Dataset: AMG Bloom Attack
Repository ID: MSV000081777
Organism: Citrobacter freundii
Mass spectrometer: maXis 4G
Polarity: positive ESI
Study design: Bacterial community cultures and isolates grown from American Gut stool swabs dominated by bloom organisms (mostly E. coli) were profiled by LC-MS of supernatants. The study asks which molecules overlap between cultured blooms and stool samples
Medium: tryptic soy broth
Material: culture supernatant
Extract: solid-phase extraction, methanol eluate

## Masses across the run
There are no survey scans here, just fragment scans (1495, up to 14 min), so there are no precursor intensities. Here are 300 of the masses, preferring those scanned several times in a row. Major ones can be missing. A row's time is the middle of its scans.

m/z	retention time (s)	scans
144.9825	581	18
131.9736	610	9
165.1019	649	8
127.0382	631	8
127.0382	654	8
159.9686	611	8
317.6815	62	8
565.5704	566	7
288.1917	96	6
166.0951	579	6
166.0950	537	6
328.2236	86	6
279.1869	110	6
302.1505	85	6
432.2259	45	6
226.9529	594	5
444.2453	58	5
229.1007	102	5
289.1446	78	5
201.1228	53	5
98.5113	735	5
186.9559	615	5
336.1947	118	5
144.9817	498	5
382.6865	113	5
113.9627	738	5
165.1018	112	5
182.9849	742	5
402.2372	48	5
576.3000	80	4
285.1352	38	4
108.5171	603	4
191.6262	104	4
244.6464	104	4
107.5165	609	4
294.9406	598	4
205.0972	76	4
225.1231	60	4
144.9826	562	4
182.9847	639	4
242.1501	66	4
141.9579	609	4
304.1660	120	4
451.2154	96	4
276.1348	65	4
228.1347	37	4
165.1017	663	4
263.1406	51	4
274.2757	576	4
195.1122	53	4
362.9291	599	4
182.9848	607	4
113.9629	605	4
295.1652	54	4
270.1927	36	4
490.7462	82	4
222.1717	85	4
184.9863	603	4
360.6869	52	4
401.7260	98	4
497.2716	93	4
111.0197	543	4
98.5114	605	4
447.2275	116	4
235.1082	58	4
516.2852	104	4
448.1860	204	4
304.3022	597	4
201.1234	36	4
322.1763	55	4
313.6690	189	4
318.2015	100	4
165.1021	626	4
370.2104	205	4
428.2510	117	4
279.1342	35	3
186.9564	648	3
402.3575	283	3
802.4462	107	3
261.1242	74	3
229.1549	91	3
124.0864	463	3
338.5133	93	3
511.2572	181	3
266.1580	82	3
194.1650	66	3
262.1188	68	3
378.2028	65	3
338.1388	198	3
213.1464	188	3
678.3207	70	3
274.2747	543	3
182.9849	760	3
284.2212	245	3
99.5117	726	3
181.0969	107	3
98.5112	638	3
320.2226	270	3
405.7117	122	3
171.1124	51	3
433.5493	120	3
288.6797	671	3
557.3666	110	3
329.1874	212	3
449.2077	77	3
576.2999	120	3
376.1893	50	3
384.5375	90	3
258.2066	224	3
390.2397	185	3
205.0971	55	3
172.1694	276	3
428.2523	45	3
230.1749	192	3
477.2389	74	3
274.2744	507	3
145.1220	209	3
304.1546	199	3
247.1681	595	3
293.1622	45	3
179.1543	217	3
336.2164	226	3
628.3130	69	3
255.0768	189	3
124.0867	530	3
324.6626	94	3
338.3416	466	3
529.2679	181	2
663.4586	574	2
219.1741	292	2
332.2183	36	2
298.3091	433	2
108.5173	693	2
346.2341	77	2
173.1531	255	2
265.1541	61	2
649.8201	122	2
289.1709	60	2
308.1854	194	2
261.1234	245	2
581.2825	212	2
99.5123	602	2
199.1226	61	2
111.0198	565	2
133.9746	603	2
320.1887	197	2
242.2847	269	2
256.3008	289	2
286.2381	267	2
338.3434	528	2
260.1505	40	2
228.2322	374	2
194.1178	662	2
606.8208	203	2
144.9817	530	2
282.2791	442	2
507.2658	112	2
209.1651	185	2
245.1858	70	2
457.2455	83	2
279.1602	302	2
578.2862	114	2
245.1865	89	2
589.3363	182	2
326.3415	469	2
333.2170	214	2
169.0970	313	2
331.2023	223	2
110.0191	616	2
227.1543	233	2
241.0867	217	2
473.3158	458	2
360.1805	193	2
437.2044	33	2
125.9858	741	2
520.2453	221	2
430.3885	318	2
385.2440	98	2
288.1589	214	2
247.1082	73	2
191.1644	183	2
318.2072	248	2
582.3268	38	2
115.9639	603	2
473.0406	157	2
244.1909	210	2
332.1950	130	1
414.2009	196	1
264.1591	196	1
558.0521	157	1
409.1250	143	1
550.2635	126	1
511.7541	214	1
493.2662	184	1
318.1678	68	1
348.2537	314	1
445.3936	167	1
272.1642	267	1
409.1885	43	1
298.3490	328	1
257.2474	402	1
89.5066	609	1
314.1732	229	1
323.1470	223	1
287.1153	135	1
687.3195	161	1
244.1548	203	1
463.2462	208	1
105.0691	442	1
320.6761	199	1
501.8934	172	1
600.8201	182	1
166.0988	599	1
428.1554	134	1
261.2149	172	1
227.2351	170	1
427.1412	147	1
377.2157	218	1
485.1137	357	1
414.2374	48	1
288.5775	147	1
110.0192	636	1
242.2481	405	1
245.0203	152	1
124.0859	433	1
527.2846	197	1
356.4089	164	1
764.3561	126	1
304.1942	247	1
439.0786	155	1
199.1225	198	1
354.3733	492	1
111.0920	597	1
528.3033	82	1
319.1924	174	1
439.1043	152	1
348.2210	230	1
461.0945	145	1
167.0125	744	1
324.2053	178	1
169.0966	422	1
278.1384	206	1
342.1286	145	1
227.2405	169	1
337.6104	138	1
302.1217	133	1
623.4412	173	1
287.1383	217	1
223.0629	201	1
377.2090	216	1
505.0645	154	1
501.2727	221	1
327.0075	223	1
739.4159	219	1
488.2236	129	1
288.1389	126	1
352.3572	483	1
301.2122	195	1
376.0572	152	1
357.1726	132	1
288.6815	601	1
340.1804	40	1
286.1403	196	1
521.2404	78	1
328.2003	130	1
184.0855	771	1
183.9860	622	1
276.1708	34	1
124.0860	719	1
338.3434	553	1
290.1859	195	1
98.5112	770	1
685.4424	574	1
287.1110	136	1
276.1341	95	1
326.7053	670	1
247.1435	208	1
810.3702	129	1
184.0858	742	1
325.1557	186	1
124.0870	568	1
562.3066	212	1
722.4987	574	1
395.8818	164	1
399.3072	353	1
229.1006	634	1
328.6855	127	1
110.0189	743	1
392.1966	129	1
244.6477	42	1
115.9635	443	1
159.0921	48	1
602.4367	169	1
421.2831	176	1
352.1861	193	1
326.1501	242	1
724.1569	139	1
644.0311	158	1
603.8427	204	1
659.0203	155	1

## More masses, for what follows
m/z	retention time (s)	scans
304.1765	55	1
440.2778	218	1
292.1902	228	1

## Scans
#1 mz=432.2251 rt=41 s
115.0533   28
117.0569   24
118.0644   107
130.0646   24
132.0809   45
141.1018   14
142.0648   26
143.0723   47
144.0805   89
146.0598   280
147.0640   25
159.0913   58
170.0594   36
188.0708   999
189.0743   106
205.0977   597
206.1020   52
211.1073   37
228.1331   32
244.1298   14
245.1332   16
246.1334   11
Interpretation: [M+H]+ of C21H29N5O5; a weak lead is CC(C)CC(NC(=O)C(N)CC(N)=O)C(=O)NC(Cc1c[nH]c2ccccc12)C(=O)O or something close to it.
Annotated peaks: 188.0708 = C11H10NO2+; 159.0913 = C10H11N2+; 146.0598 = C9H8NO+; 144.0805 = C10H10N+; 132.0809 = C9H10N+; 118.0644 = C8H8N+
Structure candidates for C21H29N5O5 [M+H]+, most likely first: CC(C)CC(NC(=O)C(N)CC(N)=O)C(=O)NC(Cc1c[nH]c2ccccc12)C(=O)O (23%); CCC(C)C(NC(=O)C(N)CC(N)=O)C(=O)NC(Cc1c[nH]c2ccccc12)C(=O)O (7%); other (70%)

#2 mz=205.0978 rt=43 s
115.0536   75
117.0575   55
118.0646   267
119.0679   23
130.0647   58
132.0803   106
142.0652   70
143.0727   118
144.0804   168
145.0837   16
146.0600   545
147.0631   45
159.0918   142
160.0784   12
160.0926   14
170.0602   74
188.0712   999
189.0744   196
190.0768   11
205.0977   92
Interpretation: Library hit: Tryptophan; C11H12N2O2; [M+H]+; c12ccccc1c(CC(N)C(=O)O)c[nH]2.
Annotated peaks: 205.0977 = C11H13N2O2+ (precursor); 170.0602 = C11H8NO+ loss of H2O + NH3; 159.0918 = C10H11N2+ tryptophan immonium; 146.0600 = C9H8NO+ loss of C2H5NO; 144.0804 = C10H10N+ loss of CH3NO2; 143.0727 = C10H9N+•; 142.0652 = C10H8N+ loss of CH5NO2; 132.0803 = C9H10N+ (piece *Cc1c[nH]c2ccccc12); 130.0647 = C9H8N+ indolylmethyl (quinolinium); 118.0646 = C8H8N+ (piece *c1c[nH]c2ccccc12); 115.0536 = C9H7+ loss of C2H6N2O2

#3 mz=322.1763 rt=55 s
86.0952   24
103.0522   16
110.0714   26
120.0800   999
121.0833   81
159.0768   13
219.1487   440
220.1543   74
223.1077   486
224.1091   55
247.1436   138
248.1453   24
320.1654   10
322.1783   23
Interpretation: Likely Val-Phe-Gly, CC(C)C(N)C(=O)NC(Cc1ccccc1)C(=O)NCC(=O)O or a close isomer (C16H23N3O4, [M+H]+).
Annotated peaks: 247.1436 = C14H19N2O2+ loss of C2H5NO2; 223.1077 = C11H15N2O3+ loss of C5H9NO; 219.1487 = C13H19N2O+; 120.0800 = C8H10N+

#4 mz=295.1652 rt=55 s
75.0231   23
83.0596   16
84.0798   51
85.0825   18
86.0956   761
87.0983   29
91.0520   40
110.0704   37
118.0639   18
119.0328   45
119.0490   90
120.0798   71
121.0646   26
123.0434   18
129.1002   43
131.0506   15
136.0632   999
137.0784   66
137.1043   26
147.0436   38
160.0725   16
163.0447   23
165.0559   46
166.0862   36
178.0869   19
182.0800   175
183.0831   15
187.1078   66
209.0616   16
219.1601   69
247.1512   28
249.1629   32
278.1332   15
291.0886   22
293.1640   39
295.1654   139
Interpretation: Likely H-Leu-Tyr-OH, CC(C)CC(N)C(=O)NC(Cc1ccc(O)cc1)C(=O)O or a close isomer (C15H22N2O4, [M+H]+).
Annotated peaks: 295.1654 = C15H23N2O4+ (precursor); 187.1078 = C8H15N2O3+; 182.0800 = C9H12NO3+; 136.0632 = C7H8N2O+•; 129.1002 = C6H13N2O+; 120.0798 = C8H10N+; 119.0490 = C8H7O+; 119.0328 = C4H7O4+; 86.0956 = C5H12N+; 84.0798 = C5H10N+
Structure candidates for C15H22N2O4 [M+H]+, most likely first: H-Leu-Tyr-OH, CC(C)CC(N)C(=O)NC(Cc1ccc(O)cc1)C(=O)O (25%); Ile-Tyr, CCC(C)C(N)C(=O)NC(Cc1ccc(O)cc1)C(=O)O (13%); other (62%)

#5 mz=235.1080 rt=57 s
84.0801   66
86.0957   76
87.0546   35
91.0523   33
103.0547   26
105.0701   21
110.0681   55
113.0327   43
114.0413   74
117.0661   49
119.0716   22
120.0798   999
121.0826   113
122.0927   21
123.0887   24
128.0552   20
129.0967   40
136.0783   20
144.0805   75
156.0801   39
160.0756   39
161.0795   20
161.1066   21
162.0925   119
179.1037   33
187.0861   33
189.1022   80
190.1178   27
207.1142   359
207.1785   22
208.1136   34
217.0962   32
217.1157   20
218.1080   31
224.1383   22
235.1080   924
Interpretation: [M+H]+ of C12H14N2O3; a weak lead is CYCLO(-PHE-SER), O=C1NC(Cc2ccccc2)C(=O)NC1CO or something close to it. Likely class: Carboxylic acids and derivatives.
Annotated peaks: 235.1080 = C12H15N2O3+ (precursor); 189.1022 = C11H13N2O+ loss of CH2O2; 144.0805 = C10H10N+ loss of C2H5NO3; 120.0798 = C8H10N+; 117.0661 = C4H9N2O2+; 113.0327 = C4H5N2O2+; 84.0801 = C5H10N+

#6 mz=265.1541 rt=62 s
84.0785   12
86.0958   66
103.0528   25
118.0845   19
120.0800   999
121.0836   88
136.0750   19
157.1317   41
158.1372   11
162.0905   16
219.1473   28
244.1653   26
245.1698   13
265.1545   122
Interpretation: Level 2: Phenylalanylvaline | C14H20N2O3 | [M+H]+ | CC(C)C(NC(=O)C(N)Cc1ccccc1)C(=O)O.
Annotated peaks: 265.1545 = C14H21N2O3+ (precursor); 219.1473 = C13H19N2O+ loss of CH2O2; 120.0800 = C8H10N+ phenylalanine immonium; 118.0845 = C5H12NO2+ (piece *NC(C(=O)O)C(C)C); 103.0528 = C8H7+; 86.0958 = C5H12N+

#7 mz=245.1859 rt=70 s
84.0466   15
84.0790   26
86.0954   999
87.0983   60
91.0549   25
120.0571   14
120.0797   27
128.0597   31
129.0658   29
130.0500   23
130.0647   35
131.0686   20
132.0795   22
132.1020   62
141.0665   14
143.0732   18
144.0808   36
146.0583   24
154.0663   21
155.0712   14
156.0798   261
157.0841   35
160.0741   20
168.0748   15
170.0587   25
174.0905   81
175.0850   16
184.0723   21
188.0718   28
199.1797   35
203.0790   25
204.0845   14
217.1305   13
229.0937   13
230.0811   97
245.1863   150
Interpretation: Likely Leucylleucine, CC(C)CC(N)C(=O)NC(CC(C)C)C(=O)O or a close isomer (C12H24N2O3, [M+H]+).
Annotated peaks: 245.1863 = C12H25N2O3+ (precursor); 132.1020 = C6H14NO2+; 86.0954 = C5H12N+

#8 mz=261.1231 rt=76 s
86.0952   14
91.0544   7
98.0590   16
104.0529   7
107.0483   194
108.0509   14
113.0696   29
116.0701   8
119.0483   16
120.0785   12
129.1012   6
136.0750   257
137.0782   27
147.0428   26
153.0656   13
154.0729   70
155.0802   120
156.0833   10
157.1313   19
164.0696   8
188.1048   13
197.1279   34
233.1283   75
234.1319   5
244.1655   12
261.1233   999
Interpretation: [M+H]+ of C14H16N2O3. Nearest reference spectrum cyclo(tyrosyl-prolyl), C1(=O)C(Cc2ccc(O)cc2)N=C(O)C2CCCN12; the fit is partial, so an isomer is as likely.
Annotated peaks: 261.1233 = C14H17N2O3+ (precursor); 233.1283 = C13H17N2O2+ loss of CO; 188.1048 = C12H14NO+ loss of C2H3NO2; 155.0802 = C7H11N2O2+; 154.0729 = C7H10N2O2+•; 153.0656 = C7H9N2O2+; 147.0428 = C9H7O2+; 136.0750 = C8H10NO+; 119.0483 = C8H7O+; 113.0696 = C5H9N2O+; 107.0483 = C7H7O+; 98.0590 = C5H8NO+; 91.0544 = C7H7+

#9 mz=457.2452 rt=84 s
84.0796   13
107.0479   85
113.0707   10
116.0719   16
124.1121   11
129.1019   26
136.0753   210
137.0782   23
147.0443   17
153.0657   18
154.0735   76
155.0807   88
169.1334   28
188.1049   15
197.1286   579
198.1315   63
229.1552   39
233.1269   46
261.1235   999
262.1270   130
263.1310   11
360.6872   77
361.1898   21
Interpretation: [M+H]+ of C24H32N4O5; a weak lead is Mabetailiamide, CC(C)C1NC(=O)C2CCCN2C(=O)C(Cc2ccc(O)cc2)NC(=O)C2CCCN2C1=O or something close to it. Likely class: Carboxylic acids and derivatives.
Annotated peaks: 261.1235 = C14H17N2O3+; 233.1269 = C13H17N2O2+; 197.1286 = C10H17N2O2+; 155.0807 = C7H11N2O2+; 136.0753 = C8H10NO+; 107.0479 = C7H7O+

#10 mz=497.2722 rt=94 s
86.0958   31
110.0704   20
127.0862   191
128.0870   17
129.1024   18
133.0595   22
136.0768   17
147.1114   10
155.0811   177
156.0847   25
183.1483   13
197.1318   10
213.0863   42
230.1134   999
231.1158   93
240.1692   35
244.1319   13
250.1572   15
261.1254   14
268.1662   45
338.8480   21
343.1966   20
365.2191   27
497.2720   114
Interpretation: [M+H]+ of C22H36N6O7; a weak lead is CCC(C)C(NC(=O)C1CCCN1C(=O)CN)C(=O)N1CCCC1C(=O)NC(CC(N)=O)C(=O)O or something close to it.
Annotated peaks: 497.2720 = C22H37N6O7+ (precursor); 155.0811 = C7H11N2O2+; 127.0862 = C6H11N2O+

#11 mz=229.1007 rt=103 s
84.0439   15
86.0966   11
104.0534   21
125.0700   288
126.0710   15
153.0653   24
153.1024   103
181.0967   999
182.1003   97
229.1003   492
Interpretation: [M+H]+ of C10H16N2O2S; a weak lead is cyclo(methionylpropyl), CSCCC1NC(=O)C2CCCN2C1=O or something close to it.
Annotated peaks: 229.1003 = C10H17N2O2S+ (precursor); 181.0967 = C9H13N2O2+ loss of CH4S; 153.1024 = C8H13N2O+ loss of C2H4OS; 125.0700 = C6H9N2O+

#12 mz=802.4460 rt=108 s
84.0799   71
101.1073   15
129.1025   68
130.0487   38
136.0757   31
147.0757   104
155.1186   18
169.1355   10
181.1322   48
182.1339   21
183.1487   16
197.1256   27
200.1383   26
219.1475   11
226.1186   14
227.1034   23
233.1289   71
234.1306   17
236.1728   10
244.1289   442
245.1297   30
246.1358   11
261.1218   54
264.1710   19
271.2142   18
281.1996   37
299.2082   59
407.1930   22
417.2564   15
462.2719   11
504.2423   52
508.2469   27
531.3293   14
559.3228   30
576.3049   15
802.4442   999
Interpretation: [M+H]+ of C38H59N9O10; a weak lead is CC(NC(=O)C(N)CCCCN)C(=O)NC(C(=O)N1CCCC1C(=O)NC(Cc1ccc(O)cc1)C(=O)N1CCCC1C(=O)NC(CCC(N)=O)C(=O)O)C(C)C or something close to it.
Annotated peaks: 802.4442 = C38H60N9O10+ (precursor); 281.1996 = C19H25N2+; 271.2142 = C18H27N2+; 261.1218 = C14H17N2O3+; 200.1383 = C9H18N3O2+; 181.1322 = C10H17N2O+; 147.0757 = C5H11N2O3+; 136.0757 = C8H10NO+; 130.0487 = C5H8NO3+; 129.1025 = C6H13N2O+; 84.0799 = C5H10N+

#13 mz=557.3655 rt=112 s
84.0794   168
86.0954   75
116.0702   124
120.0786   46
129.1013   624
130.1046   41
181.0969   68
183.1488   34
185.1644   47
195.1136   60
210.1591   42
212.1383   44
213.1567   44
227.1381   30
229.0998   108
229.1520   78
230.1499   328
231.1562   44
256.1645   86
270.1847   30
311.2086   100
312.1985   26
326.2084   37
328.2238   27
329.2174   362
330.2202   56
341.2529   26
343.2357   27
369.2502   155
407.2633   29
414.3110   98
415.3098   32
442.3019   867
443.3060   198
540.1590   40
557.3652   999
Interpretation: [M+H]+ of C26H48N6O7; a weak lead is CCC(C)C(NC(=O)C(NC(=O)C(CCCCN)NC(=O)C(N)C(C)O)C(C)C)C(=O)N1CCCC1C(=O)O or something close to it.
Annotated peaks: 557.3652 = C26H49N6O7+ (precursor); 414.3110 = C25H40N3O2+; 369.2502 = C23H33N2O2+; 329.2174 = C15H29N4O4+; 311.2086 = C17H29NO4+•; 256.1645 = C12H22N3O3+; 212.1383 = C10H18N3O2+; 210.1591 = C11H20N3O+; 185.1644 = C10H21N2O+; 181.0969 = C9H13N2O2+; 129.1013 = C6H13N2O+; 116.0702 = C5H10NO2+; 86.0954 = C5H12N+; 84.0794 = C5H10N+
Structure candidates for C26H48N6O7 [M+H]+, most likely first: CCC(C)C(NC(=O)C(NC(=O)C(CCCCN)NC(=O)C(N)C(C)O)C(C)C)C(=O)N1CCCC1C(=O)O (16%); other (84%)

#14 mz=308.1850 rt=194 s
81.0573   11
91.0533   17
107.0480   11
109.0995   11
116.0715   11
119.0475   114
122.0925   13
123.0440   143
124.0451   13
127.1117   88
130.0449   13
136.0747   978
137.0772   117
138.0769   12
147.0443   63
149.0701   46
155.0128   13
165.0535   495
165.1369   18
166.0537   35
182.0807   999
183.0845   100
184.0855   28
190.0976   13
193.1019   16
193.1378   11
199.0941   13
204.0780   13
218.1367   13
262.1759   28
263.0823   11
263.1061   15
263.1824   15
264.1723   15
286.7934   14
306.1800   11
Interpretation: Level 2: Tyr-C8:0 | C17H25NO4 | [M+H]+ | CCCCCCCC(=O)NC(Cc1ccc(O)cc1)C(=O)O.
Annotated peaks: 182.0807 = C9H12NO3+ (piece *NC(Cc1ccc(O)cc1)C(=O)O); 165.0535 = C9H9O3+ (piece *C(Cc1ccc(O)cc1)C(=O)O); 147.0443 = C9H7O2+; 136.0747 = C8H10NO+ tyrosine immonium; 127.1117 = C8H15O+ (piece *C(=O)CCCCCCC); 123.0440 = C7H7O2+; 119.0475 = C8H7O+; 109.0995 = C8H13+; 91.0533 = C7H7+ benzyl/tropylium

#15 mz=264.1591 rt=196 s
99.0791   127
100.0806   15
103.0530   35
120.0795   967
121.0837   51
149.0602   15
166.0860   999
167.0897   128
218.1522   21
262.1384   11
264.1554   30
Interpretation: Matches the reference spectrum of Phe-C6:0. Formula C15H21NO3, ion [M+H]+, structure CCCCCC(=O)NC(Cc1ccccc1)C(=O)O.
Annotated peaks: 264.1554 = C15H22NO3+ (precursor); 218.1522 = C14H20NO+ loss of CH2O2; 166.0860 = C9H12NO2+ (piece *NC(Cc1ccccc1)C(=O)O); 120.0795 = C8H10N+ phenylalanine immonium; 103.0530 = C8H7+; 99.0791 = C6H11O+ (piece *C(=O)CCCCC)

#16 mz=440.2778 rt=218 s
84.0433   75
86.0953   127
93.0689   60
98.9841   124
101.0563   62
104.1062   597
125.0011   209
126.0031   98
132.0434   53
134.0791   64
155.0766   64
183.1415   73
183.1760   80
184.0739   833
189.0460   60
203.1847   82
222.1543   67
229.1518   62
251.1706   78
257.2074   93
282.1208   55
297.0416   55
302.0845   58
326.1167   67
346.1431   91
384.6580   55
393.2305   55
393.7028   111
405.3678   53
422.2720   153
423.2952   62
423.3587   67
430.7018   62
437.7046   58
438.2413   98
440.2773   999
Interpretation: Fragments are those of a lysophosphatidylcholine. Mass fits LPC 12:0, C20H42NO7P, as [M+H]+.
Annotated peaks: 440.2773 = C20H43NO7P+ (precursor); 257.2074 = C15H29O3+; 134.0791 = C5H12NO3+; 132.0434 = C8H6NO+; 104.1062 = C5H14NO+; 98.9841 = H4O4P+; 93.0689 = C7H9+; 86.0953 = C5H12N+; 84.0433 = C4H6NO+

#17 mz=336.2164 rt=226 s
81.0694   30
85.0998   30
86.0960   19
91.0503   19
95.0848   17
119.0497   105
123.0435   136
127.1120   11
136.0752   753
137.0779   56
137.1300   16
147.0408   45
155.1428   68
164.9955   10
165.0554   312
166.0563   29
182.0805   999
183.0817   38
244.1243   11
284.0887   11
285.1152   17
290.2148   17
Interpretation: C10:0 N-Acyl Tyrosine, C19H29NO4, [M+H]+, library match (level 2). SMILES CCCCCCCCCC(=O)NC(Cc1ccc(O)cc1)C(=O)O.
Annotated peaks: 182.0805 = C9H12NO3+ (piece *NC(Cc1ccc(O)cc1)C(=O)O); 165.0554 = C12H7N+•; 155.1428 = C10H19O+ (piece *C(=O)CCCCCCCCC); 136.0752 = C8H10NO+ tyrosine immonium; 123.0435 = C7H7O2+; 95.0848 = C7H11+; 85.0998 = C6H13+ (piece *CCCCCC); 81.0694 = C6H9+

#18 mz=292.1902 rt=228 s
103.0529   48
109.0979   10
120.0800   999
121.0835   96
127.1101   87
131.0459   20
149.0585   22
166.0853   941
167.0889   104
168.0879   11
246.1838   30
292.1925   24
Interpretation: Phe-C8:0, C17H25NO3, [M+H]+, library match (level 2). SMILES CCCCCCCC(=O)NC(Cc1ccccc1)C(=O)O.
Annotated peaks: 246.1838 = C16H24NO+ loss of CH2O2; 166.0853 = C9H12NO2+ (piece *NC(Cc1ccccc1)C(=O)O); 149.0585 = C9H9O2+ (piece *C(Cc1ccccc1)C(=O)O); 127.1101 = C8H15O+ (piece *C(=O)CCCCCCC); 120.0800 = C8H10N+ phenylalanine immonium; 103.0529 = C8H7+

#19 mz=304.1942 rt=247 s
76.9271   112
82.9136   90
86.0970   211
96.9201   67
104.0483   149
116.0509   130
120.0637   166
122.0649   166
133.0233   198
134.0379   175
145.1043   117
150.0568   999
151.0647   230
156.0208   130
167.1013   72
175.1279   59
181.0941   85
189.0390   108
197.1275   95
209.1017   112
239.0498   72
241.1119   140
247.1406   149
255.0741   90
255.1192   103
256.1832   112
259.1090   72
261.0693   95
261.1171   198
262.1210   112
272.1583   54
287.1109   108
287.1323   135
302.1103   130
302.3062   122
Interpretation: [M+H]+ of C15H29NO3S; a weak lead is 2-(decanoylamino)-4-methylsulfanylbutanoic acid, CCCCCCCCCC(=O)NC(CCSC)C(=O)O or something close to it. A better scan would help confirm this.
Annotated peaks: 150.0568 = C5H12NO2S+; 145.1043 = C8H17S+; 120.0637 = C4H10NO3+; 116.0509 = C5H10NS+; 104.0483 = C7H6N+; 86.0970 = C5H12N+
Structure candidates for C15H29NO3S [M+H]+, most likely first: 2-(decanoylamino)-4-methylsulfanylbutanoic acid, CCCCCCCCCC(=O)NC(CCSC)C(=O)O (25%); other (75%)

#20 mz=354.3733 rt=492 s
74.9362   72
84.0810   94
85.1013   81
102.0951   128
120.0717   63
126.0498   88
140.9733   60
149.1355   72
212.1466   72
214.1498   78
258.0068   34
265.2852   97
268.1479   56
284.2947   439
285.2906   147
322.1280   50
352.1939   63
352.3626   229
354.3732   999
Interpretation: [M+H]+ of C23H47NO; a weak lead is N-undecyldodecanamide, CCCCCCCCCCCNC(=O)CCCCCCCCCCC or something close to it.

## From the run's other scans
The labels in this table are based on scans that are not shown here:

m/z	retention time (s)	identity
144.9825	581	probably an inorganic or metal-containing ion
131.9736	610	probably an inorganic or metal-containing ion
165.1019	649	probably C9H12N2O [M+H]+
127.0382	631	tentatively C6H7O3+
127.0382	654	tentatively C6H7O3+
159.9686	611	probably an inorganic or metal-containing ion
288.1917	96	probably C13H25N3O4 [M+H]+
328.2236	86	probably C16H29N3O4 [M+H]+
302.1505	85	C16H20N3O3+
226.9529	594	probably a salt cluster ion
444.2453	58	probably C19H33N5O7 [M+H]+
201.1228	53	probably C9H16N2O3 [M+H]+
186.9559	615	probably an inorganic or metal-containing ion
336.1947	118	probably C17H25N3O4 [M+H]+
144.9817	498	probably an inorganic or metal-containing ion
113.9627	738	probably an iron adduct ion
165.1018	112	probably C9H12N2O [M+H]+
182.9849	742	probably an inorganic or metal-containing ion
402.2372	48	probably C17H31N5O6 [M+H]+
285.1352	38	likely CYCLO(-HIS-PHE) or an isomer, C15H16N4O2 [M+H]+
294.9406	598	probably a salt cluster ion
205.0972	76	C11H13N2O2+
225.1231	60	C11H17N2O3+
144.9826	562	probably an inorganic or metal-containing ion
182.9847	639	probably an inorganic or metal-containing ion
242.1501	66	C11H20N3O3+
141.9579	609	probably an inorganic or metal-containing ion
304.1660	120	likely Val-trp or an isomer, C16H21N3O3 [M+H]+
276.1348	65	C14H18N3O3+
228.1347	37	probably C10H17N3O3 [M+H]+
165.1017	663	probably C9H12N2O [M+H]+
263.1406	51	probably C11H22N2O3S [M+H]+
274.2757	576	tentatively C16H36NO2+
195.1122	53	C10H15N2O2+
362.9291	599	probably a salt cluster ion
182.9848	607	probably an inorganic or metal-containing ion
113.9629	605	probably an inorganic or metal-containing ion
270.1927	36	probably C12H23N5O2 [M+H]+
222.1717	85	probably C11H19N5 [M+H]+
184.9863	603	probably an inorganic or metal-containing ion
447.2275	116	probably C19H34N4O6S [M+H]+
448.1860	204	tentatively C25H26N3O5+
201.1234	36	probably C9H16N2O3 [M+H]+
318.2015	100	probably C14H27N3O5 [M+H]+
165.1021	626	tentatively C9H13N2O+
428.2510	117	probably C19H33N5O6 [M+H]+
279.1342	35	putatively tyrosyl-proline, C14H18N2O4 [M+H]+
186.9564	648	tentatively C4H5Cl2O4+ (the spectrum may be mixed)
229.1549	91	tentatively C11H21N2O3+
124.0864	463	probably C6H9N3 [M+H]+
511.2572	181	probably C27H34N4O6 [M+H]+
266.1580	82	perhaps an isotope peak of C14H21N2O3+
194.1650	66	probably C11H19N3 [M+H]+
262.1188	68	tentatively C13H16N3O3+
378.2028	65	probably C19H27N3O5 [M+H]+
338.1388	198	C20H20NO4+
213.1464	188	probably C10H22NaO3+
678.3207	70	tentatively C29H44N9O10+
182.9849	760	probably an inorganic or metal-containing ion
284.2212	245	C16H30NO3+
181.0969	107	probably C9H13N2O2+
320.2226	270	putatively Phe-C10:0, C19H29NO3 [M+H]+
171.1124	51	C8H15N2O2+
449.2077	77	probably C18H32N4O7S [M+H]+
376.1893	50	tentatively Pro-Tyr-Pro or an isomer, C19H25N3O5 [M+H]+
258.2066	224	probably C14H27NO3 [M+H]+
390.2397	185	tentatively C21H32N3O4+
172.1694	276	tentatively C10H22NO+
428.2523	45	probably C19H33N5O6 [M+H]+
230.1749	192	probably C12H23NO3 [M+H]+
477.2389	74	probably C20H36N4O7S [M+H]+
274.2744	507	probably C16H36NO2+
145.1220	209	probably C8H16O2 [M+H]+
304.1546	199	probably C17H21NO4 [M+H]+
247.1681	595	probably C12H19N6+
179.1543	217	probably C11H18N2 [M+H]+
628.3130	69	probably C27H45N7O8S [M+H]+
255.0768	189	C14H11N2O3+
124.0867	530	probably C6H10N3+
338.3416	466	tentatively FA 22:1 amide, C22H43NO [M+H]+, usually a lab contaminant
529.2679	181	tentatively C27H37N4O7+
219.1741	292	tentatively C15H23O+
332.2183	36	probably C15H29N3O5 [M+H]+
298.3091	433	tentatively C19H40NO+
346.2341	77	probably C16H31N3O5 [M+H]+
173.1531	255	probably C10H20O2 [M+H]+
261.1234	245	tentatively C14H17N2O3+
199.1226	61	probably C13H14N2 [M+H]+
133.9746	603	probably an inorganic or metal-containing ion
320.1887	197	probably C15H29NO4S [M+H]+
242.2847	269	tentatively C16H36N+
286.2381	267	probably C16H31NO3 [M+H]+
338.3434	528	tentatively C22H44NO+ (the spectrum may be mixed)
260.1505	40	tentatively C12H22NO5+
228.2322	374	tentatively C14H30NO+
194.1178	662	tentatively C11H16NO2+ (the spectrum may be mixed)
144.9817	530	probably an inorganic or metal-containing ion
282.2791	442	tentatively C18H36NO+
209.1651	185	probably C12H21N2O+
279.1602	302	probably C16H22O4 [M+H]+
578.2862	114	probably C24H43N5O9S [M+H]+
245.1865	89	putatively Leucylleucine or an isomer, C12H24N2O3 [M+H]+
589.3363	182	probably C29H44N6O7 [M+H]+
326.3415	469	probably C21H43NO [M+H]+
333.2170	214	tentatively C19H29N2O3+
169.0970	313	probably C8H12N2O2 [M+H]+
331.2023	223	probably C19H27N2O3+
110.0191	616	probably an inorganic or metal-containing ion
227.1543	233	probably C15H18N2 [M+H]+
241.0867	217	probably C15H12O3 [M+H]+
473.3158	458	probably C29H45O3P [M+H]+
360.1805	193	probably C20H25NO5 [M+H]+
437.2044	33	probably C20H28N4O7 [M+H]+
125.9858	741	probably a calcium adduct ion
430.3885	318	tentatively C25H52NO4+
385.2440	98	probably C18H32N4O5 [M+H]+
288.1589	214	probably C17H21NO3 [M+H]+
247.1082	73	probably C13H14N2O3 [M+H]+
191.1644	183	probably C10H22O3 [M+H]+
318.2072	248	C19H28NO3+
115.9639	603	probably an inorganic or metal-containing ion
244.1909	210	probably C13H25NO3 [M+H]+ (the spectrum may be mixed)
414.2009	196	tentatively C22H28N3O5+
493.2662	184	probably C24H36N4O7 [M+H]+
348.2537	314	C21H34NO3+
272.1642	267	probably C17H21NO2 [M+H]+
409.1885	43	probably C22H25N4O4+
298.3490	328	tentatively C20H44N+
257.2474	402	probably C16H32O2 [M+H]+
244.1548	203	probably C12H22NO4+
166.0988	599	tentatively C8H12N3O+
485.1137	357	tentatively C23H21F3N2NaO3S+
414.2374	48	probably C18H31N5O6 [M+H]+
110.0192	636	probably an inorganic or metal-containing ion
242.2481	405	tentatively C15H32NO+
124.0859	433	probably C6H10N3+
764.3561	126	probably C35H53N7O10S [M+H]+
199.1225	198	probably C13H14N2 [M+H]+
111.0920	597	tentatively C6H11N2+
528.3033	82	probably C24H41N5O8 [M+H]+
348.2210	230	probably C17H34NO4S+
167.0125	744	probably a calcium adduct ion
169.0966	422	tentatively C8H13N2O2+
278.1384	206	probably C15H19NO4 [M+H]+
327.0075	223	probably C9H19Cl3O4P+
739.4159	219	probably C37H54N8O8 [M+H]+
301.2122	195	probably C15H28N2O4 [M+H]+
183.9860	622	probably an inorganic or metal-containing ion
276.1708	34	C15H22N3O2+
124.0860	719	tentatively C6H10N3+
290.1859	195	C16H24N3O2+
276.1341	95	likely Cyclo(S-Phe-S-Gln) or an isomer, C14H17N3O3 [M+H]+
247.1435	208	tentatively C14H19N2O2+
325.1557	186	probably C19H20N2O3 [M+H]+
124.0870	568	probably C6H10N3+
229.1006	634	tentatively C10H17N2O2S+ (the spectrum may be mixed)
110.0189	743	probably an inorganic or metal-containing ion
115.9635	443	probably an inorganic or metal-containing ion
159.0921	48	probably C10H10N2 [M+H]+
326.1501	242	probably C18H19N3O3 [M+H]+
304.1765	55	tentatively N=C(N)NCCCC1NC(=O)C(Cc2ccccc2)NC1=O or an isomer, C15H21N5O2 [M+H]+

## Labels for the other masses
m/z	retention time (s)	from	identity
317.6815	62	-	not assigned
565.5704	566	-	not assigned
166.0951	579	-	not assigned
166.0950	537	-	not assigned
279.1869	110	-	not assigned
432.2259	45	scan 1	tentatively CC(C)CC(NC(=O)C(N)CC(N)=O)C(=O)NC(Cc1c[nH]c2ccccc12)C(=O)O or an isomer, C21H29N5O5 [M+H]+
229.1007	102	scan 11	tentatively cyclo(methionylpropyl) or an isomer, C10H16N2O2S [M+H]+
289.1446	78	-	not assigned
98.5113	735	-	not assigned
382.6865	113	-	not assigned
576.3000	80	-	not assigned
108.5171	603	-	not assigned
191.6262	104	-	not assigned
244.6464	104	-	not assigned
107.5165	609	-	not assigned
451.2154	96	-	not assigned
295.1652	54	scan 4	likely H-Leu-Tyr-OH or an isomer, C15H22N2O4 [M+H]+
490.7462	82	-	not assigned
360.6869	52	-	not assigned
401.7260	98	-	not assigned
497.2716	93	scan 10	tentatively CCC(C)C(NC(=O)C1CCCN1C(=O)CN)C(=O)N1CCCC1C(=O)NC(CC(N)=O)C(=O)O or an isomer, C22H36N6O7 [M+H]+
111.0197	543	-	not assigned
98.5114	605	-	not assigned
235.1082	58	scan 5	tentatively CYCLO(-PHE-SER) or an isomer, C12H14N2O3 [M+H]+
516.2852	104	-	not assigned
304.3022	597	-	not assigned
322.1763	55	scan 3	likely Val-Phe-Gly or an isomer, C16H23N3O4 [M+H]+
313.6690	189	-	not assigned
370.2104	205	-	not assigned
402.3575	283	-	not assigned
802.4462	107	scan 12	tentatively CC(NC(=O)C(N)CCCCN)C(=O)NC(C(=O)N1CCCC1C(=O)NC(Cc1ccc(O)cc1)C(=O)N1CCCC1C(=O)NC(CCC(N)=O)C(=O)O)C(C)C or an isomer, C38H59N9O10 [M+H]+
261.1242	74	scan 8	tentatively cyclo(tyrosyl-prolyl) or an isomer, C14H16N2O3 [M+H]+
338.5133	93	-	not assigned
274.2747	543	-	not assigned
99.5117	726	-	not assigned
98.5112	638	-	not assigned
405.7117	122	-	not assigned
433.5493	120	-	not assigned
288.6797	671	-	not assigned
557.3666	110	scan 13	tentatively CCC(C)C(NC(=O)C(NC(=O)C(CCCCN)NC(=O)C(N)C(C)O)C(C)C)C(=O)N1CCCC1C(=O)O or an isomer, C26H48N6O7 [M+H]+
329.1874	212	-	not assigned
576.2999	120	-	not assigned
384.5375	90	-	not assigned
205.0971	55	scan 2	putatively Tryptophan, C11H12N2O2 [M+H]+
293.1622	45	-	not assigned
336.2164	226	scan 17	putatively C10:0 N-Acyl Tyrosine, C19H29NO4 [M+H]+
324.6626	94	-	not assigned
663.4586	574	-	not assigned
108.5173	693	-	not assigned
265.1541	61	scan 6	putatively Phenylalanylvaline, C14H20N2O3 [M+H]+
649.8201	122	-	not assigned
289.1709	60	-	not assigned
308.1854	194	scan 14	putatively Tyr-C8:0, C17H25NO4 [M+H]+
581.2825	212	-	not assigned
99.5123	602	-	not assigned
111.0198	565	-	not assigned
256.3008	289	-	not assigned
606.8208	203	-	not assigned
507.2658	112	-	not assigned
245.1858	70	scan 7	likely Leucylleucine or an isomer, C12H24N2O3 [M+H]+
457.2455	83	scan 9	tentatively Mabetailiamide or an isomer, C24H32N4O5 [M+H]+
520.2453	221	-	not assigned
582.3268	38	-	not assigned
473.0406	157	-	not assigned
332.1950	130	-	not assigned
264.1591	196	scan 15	putatively Phe-C6:0, C15H21NO3 [M+H]+
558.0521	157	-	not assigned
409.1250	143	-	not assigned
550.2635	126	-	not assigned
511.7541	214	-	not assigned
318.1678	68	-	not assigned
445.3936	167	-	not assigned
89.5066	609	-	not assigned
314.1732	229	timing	probably [M+Na]+ of the molecule that gives 292.1902 (putatively Phe-C8:0)
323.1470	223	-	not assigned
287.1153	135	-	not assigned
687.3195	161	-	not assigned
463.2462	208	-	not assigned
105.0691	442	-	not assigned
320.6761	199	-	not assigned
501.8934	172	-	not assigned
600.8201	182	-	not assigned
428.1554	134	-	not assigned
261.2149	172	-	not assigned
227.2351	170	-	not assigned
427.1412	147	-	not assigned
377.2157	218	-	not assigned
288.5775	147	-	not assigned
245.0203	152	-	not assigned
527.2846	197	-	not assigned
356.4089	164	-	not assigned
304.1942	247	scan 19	tentatively 2-(decanoylamino)-4-methylsulfanylbutanoic acid or an isomer, C15H29NO3S [M+H]+
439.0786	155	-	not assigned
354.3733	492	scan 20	tentatively N-undecyldodecanamide or an isomer, C23H47NO [M+H]+
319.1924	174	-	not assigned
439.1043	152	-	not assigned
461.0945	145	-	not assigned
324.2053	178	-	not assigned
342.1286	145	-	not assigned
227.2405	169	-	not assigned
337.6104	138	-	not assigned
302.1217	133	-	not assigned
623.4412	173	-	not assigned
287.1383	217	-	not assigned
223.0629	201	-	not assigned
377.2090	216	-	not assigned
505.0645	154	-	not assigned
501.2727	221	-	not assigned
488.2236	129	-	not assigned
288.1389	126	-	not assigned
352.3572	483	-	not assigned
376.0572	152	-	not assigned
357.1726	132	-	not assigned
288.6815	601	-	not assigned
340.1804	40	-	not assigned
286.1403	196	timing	probably [M+Na]+ of the molecule that gives 264.1591 (putatively Phe-C6:0)
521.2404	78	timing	probably [2M+H]+ of the molecule that gives 261.1242 (tentatively cyclo(tyrosyl-prolyl) or an isomer)
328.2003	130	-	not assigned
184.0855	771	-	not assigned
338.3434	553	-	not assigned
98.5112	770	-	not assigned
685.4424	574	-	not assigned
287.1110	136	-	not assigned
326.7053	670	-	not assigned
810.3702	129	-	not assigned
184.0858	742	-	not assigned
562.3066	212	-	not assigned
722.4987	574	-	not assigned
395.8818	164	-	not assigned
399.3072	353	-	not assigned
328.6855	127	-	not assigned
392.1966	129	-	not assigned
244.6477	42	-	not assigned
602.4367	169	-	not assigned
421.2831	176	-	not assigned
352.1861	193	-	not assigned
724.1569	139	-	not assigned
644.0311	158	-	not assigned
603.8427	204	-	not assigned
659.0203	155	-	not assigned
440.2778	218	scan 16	LPC 12:0, C20H42NO7P [M+H]+
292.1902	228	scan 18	putatively Phe-C8:0, C17H25NO3 [M+H]+

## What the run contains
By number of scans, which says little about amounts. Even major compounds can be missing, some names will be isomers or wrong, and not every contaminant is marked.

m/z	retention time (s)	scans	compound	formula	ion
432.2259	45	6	tentatively CC(C)CC(NC(=O)C(N)CC(N)=O)C(=O)NC(Cc1c[nH]c2ccccc12)C(=O)O or an isomer	C21H29N5O5	[M+H]+
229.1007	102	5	tentatively cyclo(methionylpropyl) or an isomer	C10H16N2O2S	[M+H]+
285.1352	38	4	likely CYCLO(-HIS-PHE) or an isomer	C15H16N4O2	[M+H]+
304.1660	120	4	likely Val-trp or an isomer	C16H21N3O3	[M+H]+
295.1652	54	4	likely H-Leu-Tyr-OH or an isomer	C15H22N2O4	[M+H]+
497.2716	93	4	tentatively CCC(C)C(NC(=O)C1CCCN1C(=O)CN)C(=O)N1CCCC1C(=O)NC(CC(N)=O)C(=O)O or an isomer	C22H36N6O7	[M+H]+
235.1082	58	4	tentatively CYCLO(-PHE-SER) or an isomer	C12H14N2O3	[M+H]+
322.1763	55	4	likely Val-Phe-Gly or an isomer	C16H23N3O4	[M+H]+
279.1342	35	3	putatively tyrosyl-proline	C14H18N2O4	[M+H]+
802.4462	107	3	tentatively CC(NC(=O)C(N)CCCCN)C(=O)NC(C(=O)N1CCCC1C(=O)NC(Cc1ccc(O)cc1)C(=O)N1CCCC1C(=O)NC(CCC(N)=O)C(=O)O)C(C)C or an isomer	C38H59N9O10	[M+H]+
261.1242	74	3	tentatively cyclo(tyrosyl-prolyl) or an isomer	C14H16N2O3	[M+H]+
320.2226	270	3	putatively Phe-C10:0	C19H29NO3	[M+H]+
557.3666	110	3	tentatively CCC(C)C(NC(=O)C(NC(=O)C(CCCCN)NC(=O)C(N)C(C)O)C(C)C)C(=O)N1CCCC1C(=O)O or an isomer	C26H48N6O7	[M+H]+
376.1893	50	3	tentatively Pro-Tyr-Pro or an isomer	C19H25N3O5	[M+H]+
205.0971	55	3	putatively Tryptophan	C11H12N2O2	[M+H]+
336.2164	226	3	putatively C10:0 N-Acyl Tyrosine	C19H29NO4	[M+H]+
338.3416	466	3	tentatively FA 22:1 amide, usually a lab contaminant	C22H43NO	[M+H]+
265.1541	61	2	putatively Phenylalanylvaline	C14H20N2O3	[M+H]+
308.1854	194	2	putatively Tyr-C8:0	C17H25NO4	[M+H]+
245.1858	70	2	likely Leucylleucine or an isomer	C12H24N2O3	[M+H]+
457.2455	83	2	tentatively Mabetailiamide or an isomer	C24H32N4O5	[M+H]+
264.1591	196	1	putatively Phe-C6:0	C15H21NO3	[M+H]+
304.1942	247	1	tentatively 2-(decanoylamino)-4-methylsulfanylbutanoic acid or an isomer	C15H29NO3S	[M+H]+
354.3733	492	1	tentatively N-undecyldodecanamide or an isomer	C23H47NO	[M+H]+
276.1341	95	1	likely Cyclo(S-Phe-S-Gln) or an isomer	C14H17N3O3	[M+H]+
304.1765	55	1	tentatively N=C(N)NCCCC1NC(=O)C(Cc2ccccc2)NC1=O or an isomer	C15H21N5O2	[M+H]+
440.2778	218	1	LPC 12:0	C20H42NO7P	[M+H]+
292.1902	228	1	putatively Phe-C8:0	C17H25NO3	[M+H]+